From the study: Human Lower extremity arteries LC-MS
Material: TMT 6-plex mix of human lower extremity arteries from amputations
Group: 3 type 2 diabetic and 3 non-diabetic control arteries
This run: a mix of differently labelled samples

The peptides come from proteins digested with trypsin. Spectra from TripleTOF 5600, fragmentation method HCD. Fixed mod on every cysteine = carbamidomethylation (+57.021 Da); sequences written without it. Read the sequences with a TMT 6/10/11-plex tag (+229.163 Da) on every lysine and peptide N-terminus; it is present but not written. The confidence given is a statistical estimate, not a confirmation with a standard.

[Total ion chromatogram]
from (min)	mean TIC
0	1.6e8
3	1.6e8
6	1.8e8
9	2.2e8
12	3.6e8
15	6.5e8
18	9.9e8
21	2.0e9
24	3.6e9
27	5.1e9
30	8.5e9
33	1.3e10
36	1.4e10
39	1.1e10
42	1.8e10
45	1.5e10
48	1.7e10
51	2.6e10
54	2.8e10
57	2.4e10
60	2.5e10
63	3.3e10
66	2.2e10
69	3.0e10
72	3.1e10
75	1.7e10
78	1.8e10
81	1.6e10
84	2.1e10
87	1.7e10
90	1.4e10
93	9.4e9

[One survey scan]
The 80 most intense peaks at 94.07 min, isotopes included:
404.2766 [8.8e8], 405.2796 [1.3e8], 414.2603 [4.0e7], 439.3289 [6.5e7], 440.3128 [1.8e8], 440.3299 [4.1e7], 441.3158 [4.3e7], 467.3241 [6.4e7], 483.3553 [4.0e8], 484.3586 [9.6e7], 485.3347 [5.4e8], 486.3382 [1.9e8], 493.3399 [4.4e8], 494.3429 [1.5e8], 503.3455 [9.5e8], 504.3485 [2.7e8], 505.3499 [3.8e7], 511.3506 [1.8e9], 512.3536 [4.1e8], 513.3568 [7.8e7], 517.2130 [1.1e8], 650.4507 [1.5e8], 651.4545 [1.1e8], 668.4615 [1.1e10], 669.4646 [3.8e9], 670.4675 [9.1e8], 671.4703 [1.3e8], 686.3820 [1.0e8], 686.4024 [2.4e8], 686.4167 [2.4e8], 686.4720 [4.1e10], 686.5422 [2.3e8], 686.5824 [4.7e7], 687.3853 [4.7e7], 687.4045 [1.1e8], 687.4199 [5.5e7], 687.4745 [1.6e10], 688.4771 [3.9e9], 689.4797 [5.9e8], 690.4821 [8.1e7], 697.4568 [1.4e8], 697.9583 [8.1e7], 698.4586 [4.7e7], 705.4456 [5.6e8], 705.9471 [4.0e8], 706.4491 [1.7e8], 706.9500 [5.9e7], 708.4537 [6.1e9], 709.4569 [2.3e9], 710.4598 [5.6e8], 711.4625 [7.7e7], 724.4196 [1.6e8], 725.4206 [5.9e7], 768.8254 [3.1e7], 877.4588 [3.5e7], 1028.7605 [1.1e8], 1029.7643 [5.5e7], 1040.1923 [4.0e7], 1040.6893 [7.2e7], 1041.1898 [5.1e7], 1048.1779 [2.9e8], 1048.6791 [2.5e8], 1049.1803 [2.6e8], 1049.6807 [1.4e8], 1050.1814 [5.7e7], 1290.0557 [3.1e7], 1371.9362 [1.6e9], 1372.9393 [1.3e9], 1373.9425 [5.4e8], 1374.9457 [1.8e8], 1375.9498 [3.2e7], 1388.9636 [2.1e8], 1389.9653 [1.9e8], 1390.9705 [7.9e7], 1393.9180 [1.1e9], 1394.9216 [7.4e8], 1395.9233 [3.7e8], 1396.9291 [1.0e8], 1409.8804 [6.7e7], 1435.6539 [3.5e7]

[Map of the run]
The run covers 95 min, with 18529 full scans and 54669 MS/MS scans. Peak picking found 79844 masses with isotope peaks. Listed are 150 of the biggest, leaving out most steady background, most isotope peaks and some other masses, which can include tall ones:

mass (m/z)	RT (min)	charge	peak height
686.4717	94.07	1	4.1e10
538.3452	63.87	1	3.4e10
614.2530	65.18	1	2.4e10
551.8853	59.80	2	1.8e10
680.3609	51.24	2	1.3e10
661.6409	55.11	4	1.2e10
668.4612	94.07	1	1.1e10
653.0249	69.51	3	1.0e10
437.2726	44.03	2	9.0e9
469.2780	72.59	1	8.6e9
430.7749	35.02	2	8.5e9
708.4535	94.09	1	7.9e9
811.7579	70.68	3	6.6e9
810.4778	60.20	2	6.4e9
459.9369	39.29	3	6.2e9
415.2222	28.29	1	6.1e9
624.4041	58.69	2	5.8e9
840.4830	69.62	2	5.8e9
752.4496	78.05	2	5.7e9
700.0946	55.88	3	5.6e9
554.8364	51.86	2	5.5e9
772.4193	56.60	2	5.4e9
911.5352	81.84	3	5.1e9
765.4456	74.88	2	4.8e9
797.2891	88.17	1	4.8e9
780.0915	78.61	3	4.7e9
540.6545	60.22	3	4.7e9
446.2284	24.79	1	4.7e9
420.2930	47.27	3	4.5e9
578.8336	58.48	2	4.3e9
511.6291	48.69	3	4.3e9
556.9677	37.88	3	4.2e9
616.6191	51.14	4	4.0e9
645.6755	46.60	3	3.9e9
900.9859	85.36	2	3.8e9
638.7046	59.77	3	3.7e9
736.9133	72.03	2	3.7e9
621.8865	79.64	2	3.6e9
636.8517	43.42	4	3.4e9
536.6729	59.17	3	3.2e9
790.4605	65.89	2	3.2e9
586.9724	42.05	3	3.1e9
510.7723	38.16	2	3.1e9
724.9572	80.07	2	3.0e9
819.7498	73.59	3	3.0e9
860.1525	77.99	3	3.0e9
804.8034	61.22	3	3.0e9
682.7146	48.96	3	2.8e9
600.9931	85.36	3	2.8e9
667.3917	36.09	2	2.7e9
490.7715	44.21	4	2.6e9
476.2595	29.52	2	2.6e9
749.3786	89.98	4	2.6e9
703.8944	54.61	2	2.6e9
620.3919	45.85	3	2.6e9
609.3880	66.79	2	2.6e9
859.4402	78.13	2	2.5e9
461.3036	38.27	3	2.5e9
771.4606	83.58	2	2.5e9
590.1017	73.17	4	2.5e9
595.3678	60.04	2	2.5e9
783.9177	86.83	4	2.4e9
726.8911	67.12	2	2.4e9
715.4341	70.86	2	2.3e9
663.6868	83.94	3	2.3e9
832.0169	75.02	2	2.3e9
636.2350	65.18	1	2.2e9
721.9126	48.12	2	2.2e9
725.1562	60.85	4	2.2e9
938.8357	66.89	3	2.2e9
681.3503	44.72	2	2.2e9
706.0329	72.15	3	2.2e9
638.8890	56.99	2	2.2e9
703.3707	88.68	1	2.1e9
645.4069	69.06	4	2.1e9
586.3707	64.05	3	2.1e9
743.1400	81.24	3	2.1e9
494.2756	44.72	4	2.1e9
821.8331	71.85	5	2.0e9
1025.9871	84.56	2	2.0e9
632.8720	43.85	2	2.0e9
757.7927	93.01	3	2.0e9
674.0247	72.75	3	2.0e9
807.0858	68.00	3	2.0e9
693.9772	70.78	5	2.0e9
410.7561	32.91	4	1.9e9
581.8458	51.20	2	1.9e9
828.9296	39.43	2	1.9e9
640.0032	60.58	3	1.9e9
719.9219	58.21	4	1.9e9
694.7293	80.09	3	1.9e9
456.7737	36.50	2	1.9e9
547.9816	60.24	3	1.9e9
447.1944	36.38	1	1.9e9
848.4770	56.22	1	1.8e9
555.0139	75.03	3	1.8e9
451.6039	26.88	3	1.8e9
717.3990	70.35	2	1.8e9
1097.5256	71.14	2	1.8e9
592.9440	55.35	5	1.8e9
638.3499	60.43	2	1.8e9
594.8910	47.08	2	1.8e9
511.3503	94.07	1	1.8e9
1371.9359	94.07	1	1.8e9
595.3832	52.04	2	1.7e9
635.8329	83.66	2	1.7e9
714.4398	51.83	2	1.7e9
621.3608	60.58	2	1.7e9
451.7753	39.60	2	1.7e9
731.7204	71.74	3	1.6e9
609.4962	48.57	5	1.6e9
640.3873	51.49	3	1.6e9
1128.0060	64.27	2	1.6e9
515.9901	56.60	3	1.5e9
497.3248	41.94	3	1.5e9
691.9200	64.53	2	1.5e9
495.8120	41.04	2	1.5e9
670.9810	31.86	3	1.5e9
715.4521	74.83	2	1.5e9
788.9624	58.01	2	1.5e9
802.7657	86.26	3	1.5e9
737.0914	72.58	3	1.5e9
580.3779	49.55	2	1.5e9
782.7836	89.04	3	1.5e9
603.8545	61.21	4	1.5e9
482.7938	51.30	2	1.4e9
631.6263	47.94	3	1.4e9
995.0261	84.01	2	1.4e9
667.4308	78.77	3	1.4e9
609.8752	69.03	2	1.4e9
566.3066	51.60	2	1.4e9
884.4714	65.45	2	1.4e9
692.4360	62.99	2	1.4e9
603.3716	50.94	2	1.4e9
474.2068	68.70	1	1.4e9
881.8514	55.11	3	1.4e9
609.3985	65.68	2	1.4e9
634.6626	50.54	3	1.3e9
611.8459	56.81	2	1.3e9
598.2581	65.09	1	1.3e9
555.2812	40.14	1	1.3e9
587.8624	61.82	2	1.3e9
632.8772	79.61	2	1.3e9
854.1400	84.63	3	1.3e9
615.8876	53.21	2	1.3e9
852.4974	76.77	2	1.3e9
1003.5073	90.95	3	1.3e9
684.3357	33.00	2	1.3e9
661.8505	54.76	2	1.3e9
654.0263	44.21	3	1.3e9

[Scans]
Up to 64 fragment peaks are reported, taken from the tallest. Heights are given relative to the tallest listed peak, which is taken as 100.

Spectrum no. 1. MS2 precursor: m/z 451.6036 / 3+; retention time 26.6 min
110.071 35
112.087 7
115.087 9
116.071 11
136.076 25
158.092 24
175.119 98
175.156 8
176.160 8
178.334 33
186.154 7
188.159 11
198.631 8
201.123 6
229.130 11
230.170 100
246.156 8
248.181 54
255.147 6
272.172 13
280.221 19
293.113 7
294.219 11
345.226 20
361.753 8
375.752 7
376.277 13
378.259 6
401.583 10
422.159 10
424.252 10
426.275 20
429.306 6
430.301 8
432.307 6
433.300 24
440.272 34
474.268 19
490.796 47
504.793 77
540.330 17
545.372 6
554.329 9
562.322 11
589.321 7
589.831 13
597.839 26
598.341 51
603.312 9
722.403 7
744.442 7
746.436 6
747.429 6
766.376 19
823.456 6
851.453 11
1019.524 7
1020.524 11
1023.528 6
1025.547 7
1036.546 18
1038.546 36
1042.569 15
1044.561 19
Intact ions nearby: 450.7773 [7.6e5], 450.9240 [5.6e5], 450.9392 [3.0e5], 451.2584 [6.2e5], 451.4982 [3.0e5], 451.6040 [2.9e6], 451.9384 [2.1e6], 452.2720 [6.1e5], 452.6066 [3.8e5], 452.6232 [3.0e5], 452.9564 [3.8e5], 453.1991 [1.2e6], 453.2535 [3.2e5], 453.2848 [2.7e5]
Interpreted peaks:
y1 175.12
y2 246.16
y3 345.23
y4 474.27
y5 603.31
y6 766.38
b1++ 294.22
b2++ 375.75
b3++ 440.27
b4++ 504.79
b5++ 554.33
y1-NH3 158.09
y2-NH3 229.13
int YEE 422.16
Imm-R-NH3 112.09
Imm-Y 136.08
cleaved tag 230.17
Call: KYEEVAR
Chance of being right: 0.99
Source protein: Tropomyosin beta chain (TPM2, P07951) (or a close relative)

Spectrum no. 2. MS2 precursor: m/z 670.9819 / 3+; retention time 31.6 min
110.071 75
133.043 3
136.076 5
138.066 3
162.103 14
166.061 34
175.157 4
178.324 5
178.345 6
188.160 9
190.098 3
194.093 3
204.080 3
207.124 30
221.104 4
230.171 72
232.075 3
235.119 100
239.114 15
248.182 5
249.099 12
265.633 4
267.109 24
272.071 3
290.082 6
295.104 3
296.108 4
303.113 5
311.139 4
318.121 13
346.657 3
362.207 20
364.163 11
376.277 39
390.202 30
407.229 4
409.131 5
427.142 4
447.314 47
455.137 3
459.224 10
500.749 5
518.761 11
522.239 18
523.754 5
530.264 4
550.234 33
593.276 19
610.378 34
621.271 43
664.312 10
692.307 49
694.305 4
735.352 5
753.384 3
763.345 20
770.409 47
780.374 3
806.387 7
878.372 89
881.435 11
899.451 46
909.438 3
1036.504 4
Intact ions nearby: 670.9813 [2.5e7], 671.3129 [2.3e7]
Interpreted peaks:
y1 376.28
y2 447.31
y3 610.38
y4 770.41
y5 899.45
y6 1036.50
y6++ 518.76
b1 390.20
b2 550.23
b3 621.27
b4 692.31
b5 763.35
b6 878.37
y4-NH3 753.38
y5-H2O 881.44
a1 362.21
a2 522.24
a3 593.28
a4 664.31
a5 735.35
int CA-CO 204.08
int PH-CO 207.12
int CA 232.08
int PH 235.12
int HE-CO 239.11
int HE-H2O 249.10
int HE 267.11
int EC-H2O 272.07
int EC 290.08
int CAA 303.11
int PHE 364.16
int HEC-H2O 409.13
int HEC 427.14
Imm-H 110.07
Imm-C(cam) 133.04
Imm-Y 136.08
cleaved tag 230.17
Call: CCAAADPHECYAK
Chance of being right: 0.99
Source protein: Albumin (ALB, P02768)

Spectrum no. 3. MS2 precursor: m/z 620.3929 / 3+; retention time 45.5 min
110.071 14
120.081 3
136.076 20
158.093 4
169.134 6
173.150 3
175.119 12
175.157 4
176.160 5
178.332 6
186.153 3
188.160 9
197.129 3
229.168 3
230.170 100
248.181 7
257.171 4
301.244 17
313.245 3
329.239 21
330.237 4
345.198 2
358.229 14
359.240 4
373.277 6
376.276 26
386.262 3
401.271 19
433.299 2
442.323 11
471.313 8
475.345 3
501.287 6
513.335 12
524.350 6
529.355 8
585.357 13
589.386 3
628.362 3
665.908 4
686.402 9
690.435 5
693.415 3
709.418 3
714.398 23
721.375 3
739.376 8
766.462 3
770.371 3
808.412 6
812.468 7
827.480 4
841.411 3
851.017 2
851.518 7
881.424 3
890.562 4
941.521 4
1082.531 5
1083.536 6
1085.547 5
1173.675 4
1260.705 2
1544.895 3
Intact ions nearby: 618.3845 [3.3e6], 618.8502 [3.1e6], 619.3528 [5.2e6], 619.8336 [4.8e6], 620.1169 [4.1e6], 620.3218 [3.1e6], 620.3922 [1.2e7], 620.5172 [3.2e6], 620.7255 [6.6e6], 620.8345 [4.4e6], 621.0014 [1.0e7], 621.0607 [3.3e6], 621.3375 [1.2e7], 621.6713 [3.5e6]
Interpreted peaks:
y1 376.28
y2 475.35
y3 589.39
y4 690.44
y5++ 524.35
y8++ 665.91
y9++ 709.42
b1 329.24
b2 442.32
b3 529.36
b6 812.47
a1 301.24
cleaved tag 230.17
Call: VLSPADKTNVK
Chance of being right: 0.99
Source protein: Hemoglobin subunit alpha (HBA1, P69905) (or a close relative)
Probable second peptide in the scan: QLNEINYEDHK, charge 3, m/z 621.00; its peaks: b2 471.31, y2 513.34, b3 585.36, y3 628.36, b4 714.40, b5 827.48, b6 941.52

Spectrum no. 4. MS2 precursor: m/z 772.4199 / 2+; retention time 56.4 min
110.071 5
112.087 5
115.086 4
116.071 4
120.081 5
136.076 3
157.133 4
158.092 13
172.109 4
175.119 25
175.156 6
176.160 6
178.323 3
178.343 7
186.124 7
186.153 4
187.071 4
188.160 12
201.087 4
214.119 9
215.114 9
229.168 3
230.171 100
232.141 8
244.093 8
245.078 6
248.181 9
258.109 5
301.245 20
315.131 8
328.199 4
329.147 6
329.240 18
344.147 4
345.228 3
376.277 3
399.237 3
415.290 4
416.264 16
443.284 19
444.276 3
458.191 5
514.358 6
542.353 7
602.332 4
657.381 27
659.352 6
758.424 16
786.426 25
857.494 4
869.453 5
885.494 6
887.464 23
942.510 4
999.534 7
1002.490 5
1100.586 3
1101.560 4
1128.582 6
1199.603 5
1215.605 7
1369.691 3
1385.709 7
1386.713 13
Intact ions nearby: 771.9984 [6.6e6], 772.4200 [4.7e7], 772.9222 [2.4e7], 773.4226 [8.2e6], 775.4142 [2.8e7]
Interpreted peaks:
y1 175.12
y2 232.14
y3 345.23
y4 416.26
y6 602.33
y7 659.35
y8 758.42
y9 887.46
y10 1002.49
y11 1101.56
y12 1215.61
b1 329.24
b2 443.28
b3 542.35
b4 657.38
b5 786.43
b6 885.49
b7 942.51
b8 999.53
b9 1128.58
y1-NH3 158.09
y2-NH3 215.11
y3-NH3 328.20
y4-NH3 399.24
y9-H2O 869.45
a1 301.25
a2 415.29
a3 514.36
a6 857.49
a9 1100.59
int NV-CO 186.12
int GE 187.07
int EA 201.09
int NV 214.12
int GGE 244.09
int DE 245.08
int GEA 258.11
int GGEA 315.13
int NVD 329.15
int VDE 344.15
int NVDE 458.19
Imm-R-NH3 112.09
cleaved tag 230.17
Call: VNVDEVGGEALGR
Chance of being right: 0.99
Source protein: Hemoglobin subunit beta (HBB, P68871) (or a close relative)

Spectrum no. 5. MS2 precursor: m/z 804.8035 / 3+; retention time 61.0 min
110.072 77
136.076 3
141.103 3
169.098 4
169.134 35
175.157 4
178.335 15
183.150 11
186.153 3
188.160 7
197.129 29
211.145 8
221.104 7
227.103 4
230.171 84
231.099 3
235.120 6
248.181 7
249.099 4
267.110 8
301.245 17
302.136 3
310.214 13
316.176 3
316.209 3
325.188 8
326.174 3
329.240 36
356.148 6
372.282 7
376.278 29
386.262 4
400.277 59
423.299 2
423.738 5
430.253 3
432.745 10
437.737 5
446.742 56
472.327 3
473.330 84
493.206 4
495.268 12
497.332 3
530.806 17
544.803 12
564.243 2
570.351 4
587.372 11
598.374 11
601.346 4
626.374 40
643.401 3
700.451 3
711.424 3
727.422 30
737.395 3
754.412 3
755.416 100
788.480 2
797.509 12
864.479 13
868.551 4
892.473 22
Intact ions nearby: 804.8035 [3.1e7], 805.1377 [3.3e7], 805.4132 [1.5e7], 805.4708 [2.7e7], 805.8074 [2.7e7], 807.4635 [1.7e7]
Interpreted peaks:
y1 376.28
y2 473.33
y3 587.37
y5 797.51
y6 868.55
b1 329.24
b2 400.28
b3 497.33
b4 626.37
b5 755.42
b6 892.47
b6++ 446.74
b7++ 495.27
b8++ 544.80
b9++ 601.35
y3-NH3 570.35
b6-H2O++ 437.74
a1 301.25
a2 372.28
a4 598.37
a5 727.42
a6 864.48
int AP-CO 141.10
int AP 169.10
int PV-CO 169.13
int PL-CO 183.15
int PV 197.13
int PL 211.15
int PE 227.10
int TE 231.10
int HP 235.12
int EH-H2O 249.10
int EH 267.11
int TEA 302.14
int PVL 310.21
int PLN 325.19
int PEE 356.15
int PVLL 423.30
int PEEH 493.21
Imm-H 110.07
cleaved tag 230.17
Call: VAPEEHPVLLTEAPLNPK
Chance of being right: 0.99
Source protein: Actin, cytoplasmic 2 (ACTG1, P63261) (or a close relative)

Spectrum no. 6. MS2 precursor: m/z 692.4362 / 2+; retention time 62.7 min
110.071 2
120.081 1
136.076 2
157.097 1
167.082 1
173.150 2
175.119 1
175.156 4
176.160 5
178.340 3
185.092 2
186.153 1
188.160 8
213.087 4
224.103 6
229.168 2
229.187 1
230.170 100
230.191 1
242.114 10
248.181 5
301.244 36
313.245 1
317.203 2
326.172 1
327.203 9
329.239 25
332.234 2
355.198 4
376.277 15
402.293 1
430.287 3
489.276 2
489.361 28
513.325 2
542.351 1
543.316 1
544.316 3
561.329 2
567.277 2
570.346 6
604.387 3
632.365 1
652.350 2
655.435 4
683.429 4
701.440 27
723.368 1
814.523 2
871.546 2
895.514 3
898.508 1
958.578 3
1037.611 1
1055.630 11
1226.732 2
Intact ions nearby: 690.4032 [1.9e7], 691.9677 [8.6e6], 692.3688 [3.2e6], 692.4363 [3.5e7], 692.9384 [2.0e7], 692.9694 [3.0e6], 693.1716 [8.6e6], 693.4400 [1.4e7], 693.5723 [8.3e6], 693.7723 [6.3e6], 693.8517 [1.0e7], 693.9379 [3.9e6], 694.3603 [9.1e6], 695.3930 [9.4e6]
Interpreted peaks:
y1 376.28
y2 489.36
y3 604.39
y4 701.44
y5 814.52
y6 871.55
y7 958.58
y8 1055.63
b1 329.24
b3 513.33
b4 570.35
b5 683.43
b7 895.51
a1 301.24
a4 542.35
a5 655.44
int PS-CO 157.10
int PS-H2O 167.08
int PS 185.09
int PD 213.09
int PSG-H2O 224.10
int PSG 242.11
int LPD 326.17
int PSGL 355.20
int PSGLPD 567.28
cleaved tag 230.17
Call: VPSGLPDLK
Chance of being right: 0.99
Source protein: Biglycan (BGN, P21810)

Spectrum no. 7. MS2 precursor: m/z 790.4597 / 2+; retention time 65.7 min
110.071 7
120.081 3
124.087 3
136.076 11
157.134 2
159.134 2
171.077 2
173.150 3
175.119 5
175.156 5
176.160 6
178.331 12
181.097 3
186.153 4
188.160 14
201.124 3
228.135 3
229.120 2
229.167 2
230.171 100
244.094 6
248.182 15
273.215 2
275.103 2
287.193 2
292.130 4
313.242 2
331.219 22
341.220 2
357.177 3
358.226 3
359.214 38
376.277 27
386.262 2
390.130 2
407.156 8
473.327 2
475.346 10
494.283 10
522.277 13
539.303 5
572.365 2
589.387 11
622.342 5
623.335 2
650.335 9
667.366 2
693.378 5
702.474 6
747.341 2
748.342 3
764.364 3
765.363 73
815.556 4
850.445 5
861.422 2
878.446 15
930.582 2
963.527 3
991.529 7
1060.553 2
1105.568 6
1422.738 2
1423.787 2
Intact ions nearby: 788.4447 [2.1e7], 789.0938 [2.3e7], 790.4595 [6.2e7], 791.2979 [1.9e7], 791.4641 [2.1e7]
Interpreted peaks:
y1 376.28
y2 475.35
y3 589.39
y4 702.47
y5 815.56
y6 930.58
b1 359.21
b2 522.28
b3 650.34
b4 765.36
b5 878.45
b6 991.53
b7 1105.57
y3-NH3 572.37
b4-NH3 748.34
b5-NH3 861.42
a1 331.22
a2 494.28
a3 622.34
a5 850.45
int DL-CO 201.12
int LN 228.14
int DL 229.12
int QD 244.09
int YQ 292.13
int LLN 341.22
int QDL 357.18
int YQD 407.16
Imm-Y 136.08
cleaved tag 230.17
Call: EYQDLLNVK
Chance of being right: 0.99
Source protein: Vimentin (VIM, P08670) (or a close relative)

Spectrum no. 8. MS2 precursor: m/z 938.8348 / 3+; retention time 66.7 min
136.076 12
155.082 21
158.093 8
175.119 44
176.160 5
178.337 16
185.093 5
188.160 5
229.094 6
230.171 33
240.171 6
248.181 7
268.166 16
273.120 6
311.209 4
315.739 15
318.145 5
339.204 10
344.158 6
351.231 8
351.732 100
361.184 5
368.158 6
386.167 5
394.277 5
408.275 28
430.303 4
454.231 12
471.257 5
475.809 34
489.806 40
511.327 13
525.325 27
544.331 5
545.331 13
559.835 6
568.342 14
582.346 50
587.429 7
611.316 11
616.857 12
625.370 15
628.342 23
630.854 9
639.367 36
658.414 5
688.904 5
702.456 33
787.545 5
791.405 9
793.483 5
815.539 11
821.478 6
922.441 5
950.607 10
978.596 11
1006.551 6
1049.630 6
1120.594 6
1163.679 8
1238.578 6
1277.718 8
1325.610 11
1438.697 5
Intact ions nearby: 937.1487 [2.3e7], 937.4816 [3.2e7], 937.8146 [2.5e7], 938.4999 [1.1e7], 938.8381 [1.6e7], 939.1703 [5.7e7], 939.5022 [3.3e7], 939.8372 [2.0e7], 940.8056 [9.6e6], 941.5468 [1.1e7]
Interpreted peaks:
y1 175.12
y3 361.18
y6 628.34
y7 791.41
y8 922.44
y12 1238.58
y13 1325.61
y14 1438.70
b1 587.43
b2 702.46
b2++ 351.73
b3 815.54
b3++ 408.28
b4 978.60
b4++ 489.81
b5 1049.63
b5++ 525.33
b6 1163.68
b6++ 582.35
b7 1277.72
b7++ 639.37
b8++ 688.90
y1-NH3 158.09
y2-NH3 273.12
y3-NH3 344.16
y6-NH3 611.32
b7-NH3++ 630.85
a3 787.55
a4 950.61
int PG 155.08
int NN 229.09
int PGI 268.17
int YPG 318.15
int PGIA 339.20
int PGIAD 454.23
Imm-Y 136.08
cleaved tag 230.17
Call: KDLYANNVLSGGTTMYPGIADR
Chance of being right: 0.99
Source protein: Actin, aortic smooth muscle (ACTA2, P62736) (or a close relative)

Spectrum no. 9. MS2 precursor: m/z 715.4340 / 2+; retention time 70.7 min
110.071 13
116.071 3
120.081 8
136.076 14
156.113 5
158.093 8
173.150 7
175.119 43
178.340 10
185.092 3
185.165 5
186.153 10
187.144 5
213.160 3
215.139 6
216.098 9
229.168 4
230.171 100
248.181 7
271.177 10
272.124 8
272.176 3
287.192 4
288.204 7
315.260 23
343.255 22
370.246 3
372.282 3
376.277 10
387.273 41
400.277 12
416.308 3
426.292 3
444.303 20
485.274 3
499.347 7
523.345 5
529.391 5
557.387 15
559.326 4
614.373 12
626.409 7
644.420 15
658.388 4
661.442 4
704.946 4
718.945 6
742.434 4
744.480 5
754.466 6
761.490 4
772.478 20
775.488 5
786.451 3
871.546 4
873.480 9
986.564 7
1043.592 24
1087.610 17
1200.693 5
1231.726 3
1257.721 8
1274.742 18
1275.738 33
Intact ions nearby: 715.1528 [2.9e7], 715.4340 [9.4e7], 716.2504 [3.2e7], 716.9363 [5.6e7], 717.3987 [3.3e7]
Interpreted peaks:
y1 175.12
y2 288.20
y3 387.27
y5 559.33
y6 658.39
y7 786.45
y8 873.48
y9 986.56
y10 1087.61
b1 343.26
b2 444.30
b3 557.39
b4 644.42
b5 772.48
b6 871.55
b8 1043.59
y1-NH3 158.09
y2-NH3 271.18
y3-NH3 370.25
y4-NH3 485.27
b2-H2O 426.29
b4-H2O 626.41
b5-H2O 754.47
a1 315.26
a2 416.31
a3 529.39
a5 744.48
int VL-CO 185.17
int TL-CO 187.14
int VL 213.16
int TL 215.14
int SQ 216.10
int VGD 272.12
cleaved tag 230.17
Call: ITLSQVGDVLR
Chance of being right: 0.99
Source protein: Myosin light chain 1/3, skeletal muscle isoform (MYL1, P05976)

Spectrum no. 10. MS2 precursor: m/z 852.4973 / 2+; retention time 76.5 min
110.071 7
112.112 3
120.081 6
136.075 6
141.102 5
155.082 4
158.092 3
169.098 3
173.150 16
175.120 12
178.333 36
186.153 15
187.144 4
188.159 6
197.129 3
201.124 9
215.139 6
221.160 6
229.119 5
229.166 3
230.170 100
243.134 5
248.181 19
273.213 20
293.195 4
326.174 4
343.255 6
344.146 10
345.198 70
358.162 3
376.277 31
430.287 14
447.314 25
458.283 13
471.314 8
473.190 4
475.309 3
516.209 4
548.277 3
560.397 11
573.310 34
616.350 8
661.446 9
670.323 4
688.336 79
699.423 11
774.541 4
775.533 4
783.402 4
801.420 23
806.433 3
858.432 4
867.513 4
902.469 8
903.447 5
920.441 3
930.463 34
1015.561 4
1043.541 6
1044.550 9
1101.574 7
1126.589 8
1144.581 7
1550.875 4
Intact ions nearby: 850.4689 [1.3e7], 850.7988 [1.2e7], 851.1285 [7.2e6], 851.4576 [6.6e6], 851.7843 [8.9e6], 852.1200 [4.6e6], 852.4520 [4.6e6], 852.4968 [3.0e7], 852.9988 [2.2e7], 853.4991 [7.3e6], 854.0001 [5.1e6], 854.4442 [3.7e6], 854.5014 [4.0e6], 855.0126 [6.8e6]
Interpreted peaks:
y1 376.28
y2 447.31
y3 560.40
y4 661.45
b1 345.20
b2 458.28
b3 573.31
b4 688.34
b5 801.42
b6 930.46
b7 1043.54
b4-H2O 670.32
b8-H2O 1126.59
a2 430.29
a6 902.47
int LT-CO 187.14
int LT-H2O 197.13
int ID-CO 201.12
int LT 215.14
int ID 229.12
int LE 243.13
int IDD 344.15
int DLE 358.16
int DDLE 473.19
cleaved tag 230.17
Call: DIDDLELTLAK
Chance of being right: 0.99
Source protein: Myosin-7 (MYH7, P12883) (or a close relative)

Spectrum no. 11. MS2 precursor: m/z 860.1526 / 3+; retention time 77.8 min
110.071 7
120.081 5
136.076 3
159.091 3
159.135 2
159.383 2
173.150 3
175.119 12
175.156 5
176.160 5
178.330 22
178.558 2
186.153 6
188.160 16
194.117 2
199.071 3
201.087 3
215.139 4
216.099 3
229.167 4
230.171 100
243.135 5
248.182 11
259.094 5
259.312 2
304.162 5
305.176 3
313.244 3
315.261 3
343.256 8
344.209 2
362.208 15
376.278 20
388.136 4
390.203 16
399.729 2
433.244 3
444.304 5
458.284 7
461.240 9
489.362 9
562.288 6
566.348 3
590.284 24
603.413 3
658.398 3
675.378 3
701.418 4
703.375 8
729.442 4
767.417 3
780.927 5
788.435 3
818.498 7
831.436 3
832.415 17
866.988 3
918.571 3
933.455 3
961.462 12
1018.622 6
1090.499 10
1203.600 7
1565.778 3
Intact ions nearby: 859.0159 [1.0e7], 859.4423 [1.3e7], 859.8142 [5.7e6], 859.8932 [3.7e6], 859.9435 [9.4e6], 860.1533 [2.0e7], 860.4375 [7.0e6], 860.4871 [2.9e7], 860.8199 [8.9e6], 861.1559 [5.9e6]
Interpreted peaks:
y1 376.28
y2 489.36
y3 603.41
y5 818.50
y7 1018.62
b1 390.20
b2 461.24
b3 590.28
b4 703.38
b5 832.42
b6 961.46
b7 1090.50
b8 1203.60
b9++ 780.93
a1 362.21
a2 433.24
a3 562.29
a4 675.38
a6 933.46
int EEE 388.14
int EELK 729.44
cleaved tag 230.17
Call: CAELEEELKTVTNNLK
Chance of being right: 0.99
Source protein: Tropomyosin alpha-1 chain (TPM1, P09493)

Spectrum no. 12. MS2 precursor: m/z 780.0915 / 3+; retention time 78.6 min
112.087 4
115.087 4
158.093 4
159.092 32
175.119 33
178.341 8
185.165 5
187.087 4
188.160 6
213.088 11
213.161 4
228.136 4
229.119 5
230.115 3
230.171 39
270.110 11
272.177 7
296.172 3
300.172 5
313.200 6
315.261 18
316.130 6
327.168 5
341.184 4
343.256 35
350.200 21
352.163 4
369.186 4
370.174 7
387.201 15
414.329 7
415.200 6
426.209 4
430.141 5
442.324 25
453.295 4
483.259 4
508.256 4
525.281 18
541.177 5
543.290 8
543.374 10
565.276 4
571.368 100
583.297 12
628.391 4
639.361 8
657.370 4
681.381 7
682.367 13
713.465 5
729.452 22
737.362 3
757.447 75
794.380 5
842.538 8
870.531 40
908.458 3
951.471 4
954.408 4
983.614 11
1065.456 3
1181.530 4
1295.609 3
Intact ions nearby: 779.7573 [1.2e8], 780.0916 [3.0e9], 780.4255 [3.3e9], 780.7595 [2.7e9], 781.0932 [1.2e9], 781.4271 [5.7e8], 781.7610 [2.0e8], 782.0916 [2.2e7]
Interpreted peaks:
y1 175.12
y3 387.20
y6++ 350.20
b1 343.26
b2 442.32
b3 571.37
b4 757.45
b5 870.53
b6 983.61
y1-NH3 158.09
y3-H2O 369.19
y3-NH3 370.17
y5-NH3 583.30
y6-H2O 681.38
y6-NH3 682.37
y9-NH3 951.47
a1 315.26
a2 414.33
a3 543.37
a4 729.45
a5 842.54
int IV-CO 185.17
int PD 213.09
int IV 213.16
int VQ 228.14
int VE 229.12
int GPD 270.11
int WI-CO 272.18
int WI 300.17
int VGR 313.20
int EW 316.13
int VEW 415.20
int GRPD 426.21
int CGPD 430.14
int PDVGR 525.28
Imm-R-NH3 112.09
Imm-W 159.09
cleaved tag 230.17
Call: LVEWIIVQCGPDVGRPDR
Chance of being right: 0.99
Source protein: Transgelin (TAGLN, Q01995)

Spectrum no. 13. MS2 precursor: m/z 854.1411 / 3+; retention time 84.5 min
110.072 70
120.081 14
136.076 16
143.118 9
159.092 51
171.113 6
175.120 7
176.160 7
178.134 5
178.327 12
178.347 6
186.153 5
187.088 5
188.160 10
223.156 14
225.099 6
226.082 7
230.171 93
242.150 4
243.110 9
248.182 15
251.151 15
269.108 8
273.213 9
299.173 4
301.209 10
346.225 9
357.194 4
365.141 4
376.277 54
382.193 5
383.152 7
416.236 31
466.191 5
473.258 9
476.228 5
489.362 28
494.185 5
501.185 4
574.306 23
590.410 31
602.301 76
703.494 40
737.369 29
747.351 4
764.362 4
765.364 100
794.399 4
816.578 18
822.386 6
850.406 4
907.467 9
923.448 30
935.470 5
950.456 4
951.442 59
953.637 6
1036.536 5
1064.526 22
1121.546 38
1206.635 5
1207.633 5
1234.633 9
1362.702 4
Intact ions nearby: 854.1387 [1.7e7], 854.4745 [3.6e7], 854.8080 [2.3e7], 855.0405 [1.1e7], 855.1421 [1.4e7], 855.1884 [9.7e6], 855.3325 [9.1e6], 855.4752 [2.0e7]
Interpreted peaks:
y1 376.28
y2 489.36
y3 590.41
y4 703.49
y5 816.58
y6 953.64
b1 301.21
b2 416.24
b3 473.26
b4 602.30
b5 765.36
b6 951.44
b7 1064.53
b8 1121.55
b9 1234.63
b10 1362.70
b16++ 1036.54
b5-H2O 747.35
a1 273.21
a4 574.31
a5 737.37
a6 923.45
a9 1206.64
int LG-CO 143.12
int LG 171.11
int HL-CO 223.16
int LQ 242.15
int QN 243.11
int HL 251.15
int MH 269.11
int GLQ 299.17
int WLG 357.19
int MHL 382.19
int NMH 383.15
Imm-H 110.07
Imm-Y 136.08
Imm-W 159.09
cleaved tag 230.17
a9 iso1 1207.63
Call: ADGEYWLGLQNMHLLTLK
Chance of being right: 0.99
Source protein: Microfibril-associated glycoprotein 4 (MFAP4, P55083)

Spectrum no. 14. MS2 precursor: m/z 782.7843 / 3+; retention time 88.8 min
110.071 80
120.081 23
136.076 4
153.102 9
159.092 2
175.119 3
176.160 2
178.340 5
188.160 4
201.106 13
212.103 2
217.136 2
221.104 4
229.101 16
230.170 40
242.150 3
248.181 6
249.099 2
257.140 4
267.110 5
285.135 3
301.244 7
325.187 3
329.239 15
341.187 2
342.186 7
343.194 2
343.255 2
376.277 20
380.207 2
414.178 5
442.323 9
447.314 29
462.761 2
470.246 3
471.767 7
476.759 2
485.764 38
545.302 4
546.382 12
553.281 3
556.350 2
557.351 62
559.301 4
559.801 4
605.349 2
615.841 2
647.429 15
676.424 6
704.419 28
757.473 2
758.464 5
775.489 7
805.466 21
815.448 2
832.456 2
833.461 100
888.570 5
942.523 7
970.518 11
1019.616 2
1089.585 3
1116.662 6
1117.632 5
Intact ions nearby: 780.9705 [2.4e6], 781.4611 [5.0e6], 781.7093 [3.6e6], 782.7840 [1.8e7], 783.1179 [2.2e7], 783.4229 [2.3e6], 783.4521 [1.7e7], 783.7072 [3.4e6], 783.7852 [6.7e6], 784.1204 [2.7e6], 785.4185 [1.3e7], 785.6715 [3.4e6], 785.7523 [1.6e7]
Interpreted peaks:
y1 376.28
y2 447.31
y3 546.38
y4 647.43
y5 775.49
y6 888.57
y7 1019.62
y8 1116.66
b1 329.24
b2 442.32
b3 557.35
b4 704.42
b5 833.46
b6 970.52
b6++ 485.76
b7++ 559.30
b8++ 615.84
y5-H2O 757.47
y5-NH3 758.46
b5-H2O 815.45
b6-H2O++ 476.76
a1 301.24
a4 676.42
a5 805.47
a6 942.52
int PM-CO 201.11
int PM 229.10
int LQ 242.15
int EH-H2O 249.10
int HF-CO 257.14
int EH 267.11
int HF 285.14
int LPM 342.19
int FEH 414.18
int PMLQ 470.25
Imm-H 110.07
Imm-F 120.08
cleaved tag 230.17
b7++ iso1 559.80
Call: VLDFEHFLPMLQTVAK
Chance of being right: 0.99
Source protein: Myosin light polypeptide 6 (MYL6, P60660)

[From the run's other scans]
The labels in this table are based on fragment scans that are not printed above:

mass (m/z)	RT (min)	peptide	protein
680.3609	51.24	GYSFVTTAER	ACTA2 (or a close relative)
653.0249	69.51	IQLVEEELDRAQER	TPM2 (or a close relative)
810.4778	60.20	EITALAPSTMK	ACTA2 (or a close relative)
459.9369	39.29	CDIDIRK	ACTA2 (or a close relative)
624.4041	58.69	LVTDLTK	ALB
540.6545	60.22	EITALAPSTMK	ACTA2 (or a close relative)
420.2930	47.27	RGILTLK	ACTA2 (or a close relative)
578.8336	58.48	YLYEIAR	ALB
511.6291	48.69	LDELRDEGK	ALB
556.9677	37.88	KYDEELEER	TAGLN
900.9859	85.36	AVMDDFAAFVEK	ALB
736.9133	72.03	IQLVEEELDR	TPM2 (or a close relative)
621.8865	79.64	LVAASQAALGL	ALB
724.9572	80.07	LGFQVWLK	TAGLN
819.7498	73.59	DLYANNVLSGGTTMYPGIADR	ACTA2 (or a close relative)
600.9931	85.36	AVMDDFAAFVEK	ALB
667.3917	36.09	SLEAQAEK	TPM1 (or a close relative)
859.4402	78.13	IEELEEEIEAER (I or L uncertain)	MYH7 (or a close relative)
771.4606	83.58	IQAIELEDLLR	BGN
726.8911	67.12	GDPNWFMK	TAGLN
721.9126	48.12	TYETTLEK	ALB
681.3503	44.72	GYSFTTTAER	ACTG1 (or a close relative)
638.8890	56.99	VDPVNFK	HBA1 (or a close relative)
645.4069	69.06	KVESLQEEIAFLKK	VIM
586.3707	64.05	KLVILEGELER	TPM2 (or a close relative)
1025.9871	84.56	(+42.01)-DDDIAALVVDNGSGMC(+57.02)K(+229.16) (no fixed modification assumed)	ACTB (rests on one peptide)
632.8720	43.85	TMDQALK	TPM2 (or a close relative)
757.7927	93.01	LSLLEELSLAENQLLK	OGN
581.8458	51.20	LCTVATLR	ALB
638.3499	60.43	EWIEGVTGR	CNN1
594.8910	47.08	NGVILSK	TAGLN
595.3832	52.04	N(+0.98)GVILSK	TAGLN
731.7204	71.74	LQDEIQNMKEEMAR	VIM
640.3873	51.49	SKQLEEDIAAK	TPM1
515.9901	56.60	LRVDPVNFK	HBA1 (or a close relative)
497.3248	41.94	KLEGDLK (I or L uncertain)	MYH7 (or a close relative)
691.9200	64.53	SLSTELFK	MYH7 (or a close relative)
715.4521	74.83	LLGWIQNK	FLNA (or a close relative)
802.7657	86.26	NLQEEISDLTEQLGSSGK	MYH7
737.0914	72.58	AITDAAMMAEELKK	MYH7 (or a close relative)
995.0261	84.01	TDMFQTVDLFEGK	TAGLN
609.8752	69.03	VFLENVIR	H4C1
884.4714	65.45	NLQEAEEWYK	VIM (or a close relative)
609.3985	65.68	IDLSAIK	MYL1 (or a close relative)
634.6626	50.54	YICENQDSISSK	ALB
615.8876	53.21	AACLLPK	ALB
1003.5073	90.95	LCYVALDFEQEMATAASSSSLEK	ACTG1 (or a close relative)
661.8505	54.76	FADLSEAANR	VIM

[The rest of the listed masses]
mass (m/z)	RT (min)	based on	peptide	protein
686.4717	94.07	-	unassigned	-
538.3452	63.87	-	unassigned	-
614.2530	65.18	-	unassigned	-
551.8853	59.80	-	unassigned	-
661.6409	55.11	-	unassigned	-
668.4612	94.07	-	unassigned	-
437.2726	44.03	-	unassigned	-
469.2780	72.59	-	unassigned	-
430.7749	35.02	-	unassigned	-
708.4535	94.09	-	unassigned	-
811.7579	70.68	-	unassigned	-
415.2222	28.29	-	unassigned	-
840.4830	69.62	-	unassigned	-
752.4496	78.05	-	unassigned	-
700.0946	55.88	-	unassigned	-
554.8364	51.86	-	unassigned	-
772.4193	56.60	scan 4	VNVDEVGGEALGR	HBB (or a close relative)
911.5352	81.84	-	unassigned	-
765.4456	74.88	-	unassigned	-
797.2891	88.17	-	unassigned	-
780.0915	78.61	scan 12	LVEWIIVQCGPDVGRPDR	TAGLN
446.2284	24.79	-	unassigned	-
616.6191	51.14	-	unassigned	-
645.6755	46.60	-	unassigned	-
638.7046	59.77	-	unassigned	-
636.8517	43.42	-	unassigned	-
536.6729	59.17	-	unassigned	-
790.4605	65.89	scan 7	EYQDLLNVK	VIM (or a close relative)
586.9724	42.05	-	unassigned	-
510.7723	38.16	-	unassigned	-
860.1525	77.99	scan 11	CAELEEELKTVTNNLK	TPM1
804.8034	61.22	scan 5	VAPEEHPVLLTEAPLNPK	ACTG1 (or a close relative)
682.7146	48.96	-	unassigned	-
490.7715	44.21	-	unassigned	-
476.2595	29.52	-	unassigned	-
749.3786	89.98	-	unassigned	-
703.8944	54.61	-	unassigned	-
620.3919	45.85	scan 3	VLSPADKTNVK	HBA1 (or a close relative)
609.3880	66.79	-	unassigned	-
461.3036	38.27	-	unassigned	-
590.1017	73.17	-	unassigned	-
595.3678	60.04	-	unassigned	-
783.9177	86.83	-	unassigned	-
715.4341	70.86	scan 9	ITLSQVGDVLR	MYL1
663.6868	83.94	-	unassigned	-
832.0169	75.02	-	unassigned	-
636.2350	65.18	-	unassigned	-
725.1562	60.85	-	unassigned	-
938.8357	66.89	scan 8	KDLYANNVLSGGTTMYPGIADR	ACTA2 (or a close relative)
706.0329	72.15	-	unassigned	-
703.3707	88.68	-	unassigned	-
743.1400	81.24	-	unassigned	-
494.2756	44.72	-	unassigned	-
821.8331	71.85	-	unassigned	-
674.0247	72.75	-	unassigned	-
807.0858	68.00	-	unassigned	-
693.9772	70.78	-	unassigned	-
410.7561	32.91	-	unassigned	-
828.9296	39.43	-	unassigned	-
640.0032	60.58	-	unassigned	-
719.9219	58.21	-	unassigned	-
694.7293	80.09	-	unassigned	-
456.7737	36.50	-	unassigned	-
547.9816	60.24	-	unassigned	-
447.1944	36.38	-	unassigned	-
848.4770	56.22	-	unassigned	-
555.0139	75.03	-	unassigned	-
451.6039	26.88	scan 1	KYEEVAR	TPM2 (or a close relative)
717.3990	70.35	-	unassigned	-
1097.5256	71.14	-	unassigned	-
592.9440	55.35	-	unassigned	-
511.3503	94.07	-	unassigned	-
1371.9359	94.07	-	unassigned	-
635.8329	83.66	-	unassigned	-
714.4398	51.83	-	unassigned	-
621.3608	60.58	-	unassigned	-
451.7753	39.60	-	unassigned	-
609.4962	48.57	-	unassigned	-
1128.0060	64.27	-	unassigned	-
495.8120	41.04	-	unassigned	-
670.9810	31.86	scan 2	CCAAADPHECYAK	ALB
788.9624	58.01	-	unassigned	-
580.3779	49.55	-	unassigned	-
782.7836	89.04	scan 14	VLDFEHFLPMLQTVAK	MYL6
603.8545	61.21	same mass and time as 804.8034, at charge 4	VAPEEHPVLLTEAPLNPK	ACTG1 (or a close relative)
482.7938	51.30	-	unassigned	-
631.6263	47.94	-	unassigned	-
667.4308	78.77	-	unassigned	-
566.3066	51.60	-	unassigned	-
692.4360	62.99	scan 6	VPSGLPDLK	BGN
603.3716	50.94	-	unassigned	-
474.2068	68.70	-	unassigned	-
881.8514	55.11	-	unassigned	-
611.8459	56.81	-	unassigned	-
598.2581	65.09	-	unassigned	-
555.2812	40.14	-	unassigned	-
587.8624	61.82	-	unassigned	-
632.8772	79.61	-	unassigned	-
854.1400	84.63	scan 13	ADGEYWLGLQNMHLLTLK	MFAP4
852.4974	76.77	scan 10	DIDDLELTLAK	MYH7 (or a close relative)
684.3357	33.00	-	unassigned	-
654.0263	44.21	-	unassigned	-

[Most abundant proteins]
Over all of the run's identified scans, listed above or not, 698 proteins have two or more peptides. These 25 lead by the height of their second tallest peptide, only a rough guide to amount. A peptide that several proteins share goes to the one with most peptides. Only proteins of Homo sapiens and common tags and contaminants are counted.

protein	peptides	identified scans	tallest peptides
Actin, aortic smooth muscle (ACTA2, P62736) (or a close relative)	49	130	2.0e10 1.4e10 1.3e10
Tropomyosin beta chain (TPM2, P07951)	65	85	1.0e10 7.1e9 3.7e9
Albumin (ALB, P02768)	74	121	6.9e9 5.8e9 4.5e9
Hemoglobin subunit beta (HBB, P68871)	18	26	5.4e9 4.3e9 3.4e9
Transgelin (TAGLN, Q01995)	39	76	4.7e9 4.2e9 3.0e9
Tropomyosin alpha-1 chain (TPM1, P09493)	33	39	3.0e9 2.7e9 1.0e9
Actin, cytoplasmic 2 (ACTG1, P63261)	15	32	3.0e9 2.2e9 1.3e9
Hemoglobin subunit alpha (HBA1, P69905)	11	13	2.6e9 2.2e9 1.5e9
Vimentin (VIM, P08670)	71	106	3.2e9 2.1e9 1.6e9
Myosin-7 (MYH7, P12883)	192	281	2.5e9 1.5e9 1.5e9
Myosin light chain 1/3, skeletal muscle isoform (MYL1, P05976)	25	39	2.3e9 1.5e9 1.4e9
Biglycan (BGN, P21810)	29	53	2.5e9 1.4e9 1.2e9
Mimecan (OGN, P20774)	22	30	2.0e9 1.2e9 1.1e9
Filamin-A (FLNA, P21333)	164	212	1.5e9 1.1e9 1.1e9
Alpha-actinin-4 (ACTN4, O43707)	68	84	2.3e9 1.0e9 7.3e8
Collagen alpha-1(I) chain (COL1A1, P02452)	43	68	1.1e9 1.0e9 7.0e8
Myosin light polypeptide 6 (MYL6, P60660)	12	17	1.5e9 1.0e9 1.0e9
Myosin-2 (MYH2, Q9UKX2)	144	171	1.0e9 9.9e8 9.4e8
Histone H4 (H4C1, P62805)	11	16	1.4e9 9.3e8 6.5e8
Prolargin (PRELP, P51888)	16	24	9.8e8 9.2e8 6.8e8
Calponin-1 (CNN1, P51911)	38	65	1.8e9 8.9e8 8.8e8
Desmin (DES, P17661)	49	61	8.7e8 8.6e8 7.5e8
Histone H3.3 (H3-3A, P84243)	8	11	9.1e8 8.2e8 4.7e8
Decorin (DCN, P07585)	20	29	8.1e8 8.1e8 8.1e8
Trypsin (P00761, Sus scrofa), a common contaminant	6	9	9.3e8 7.9e8 4.5e8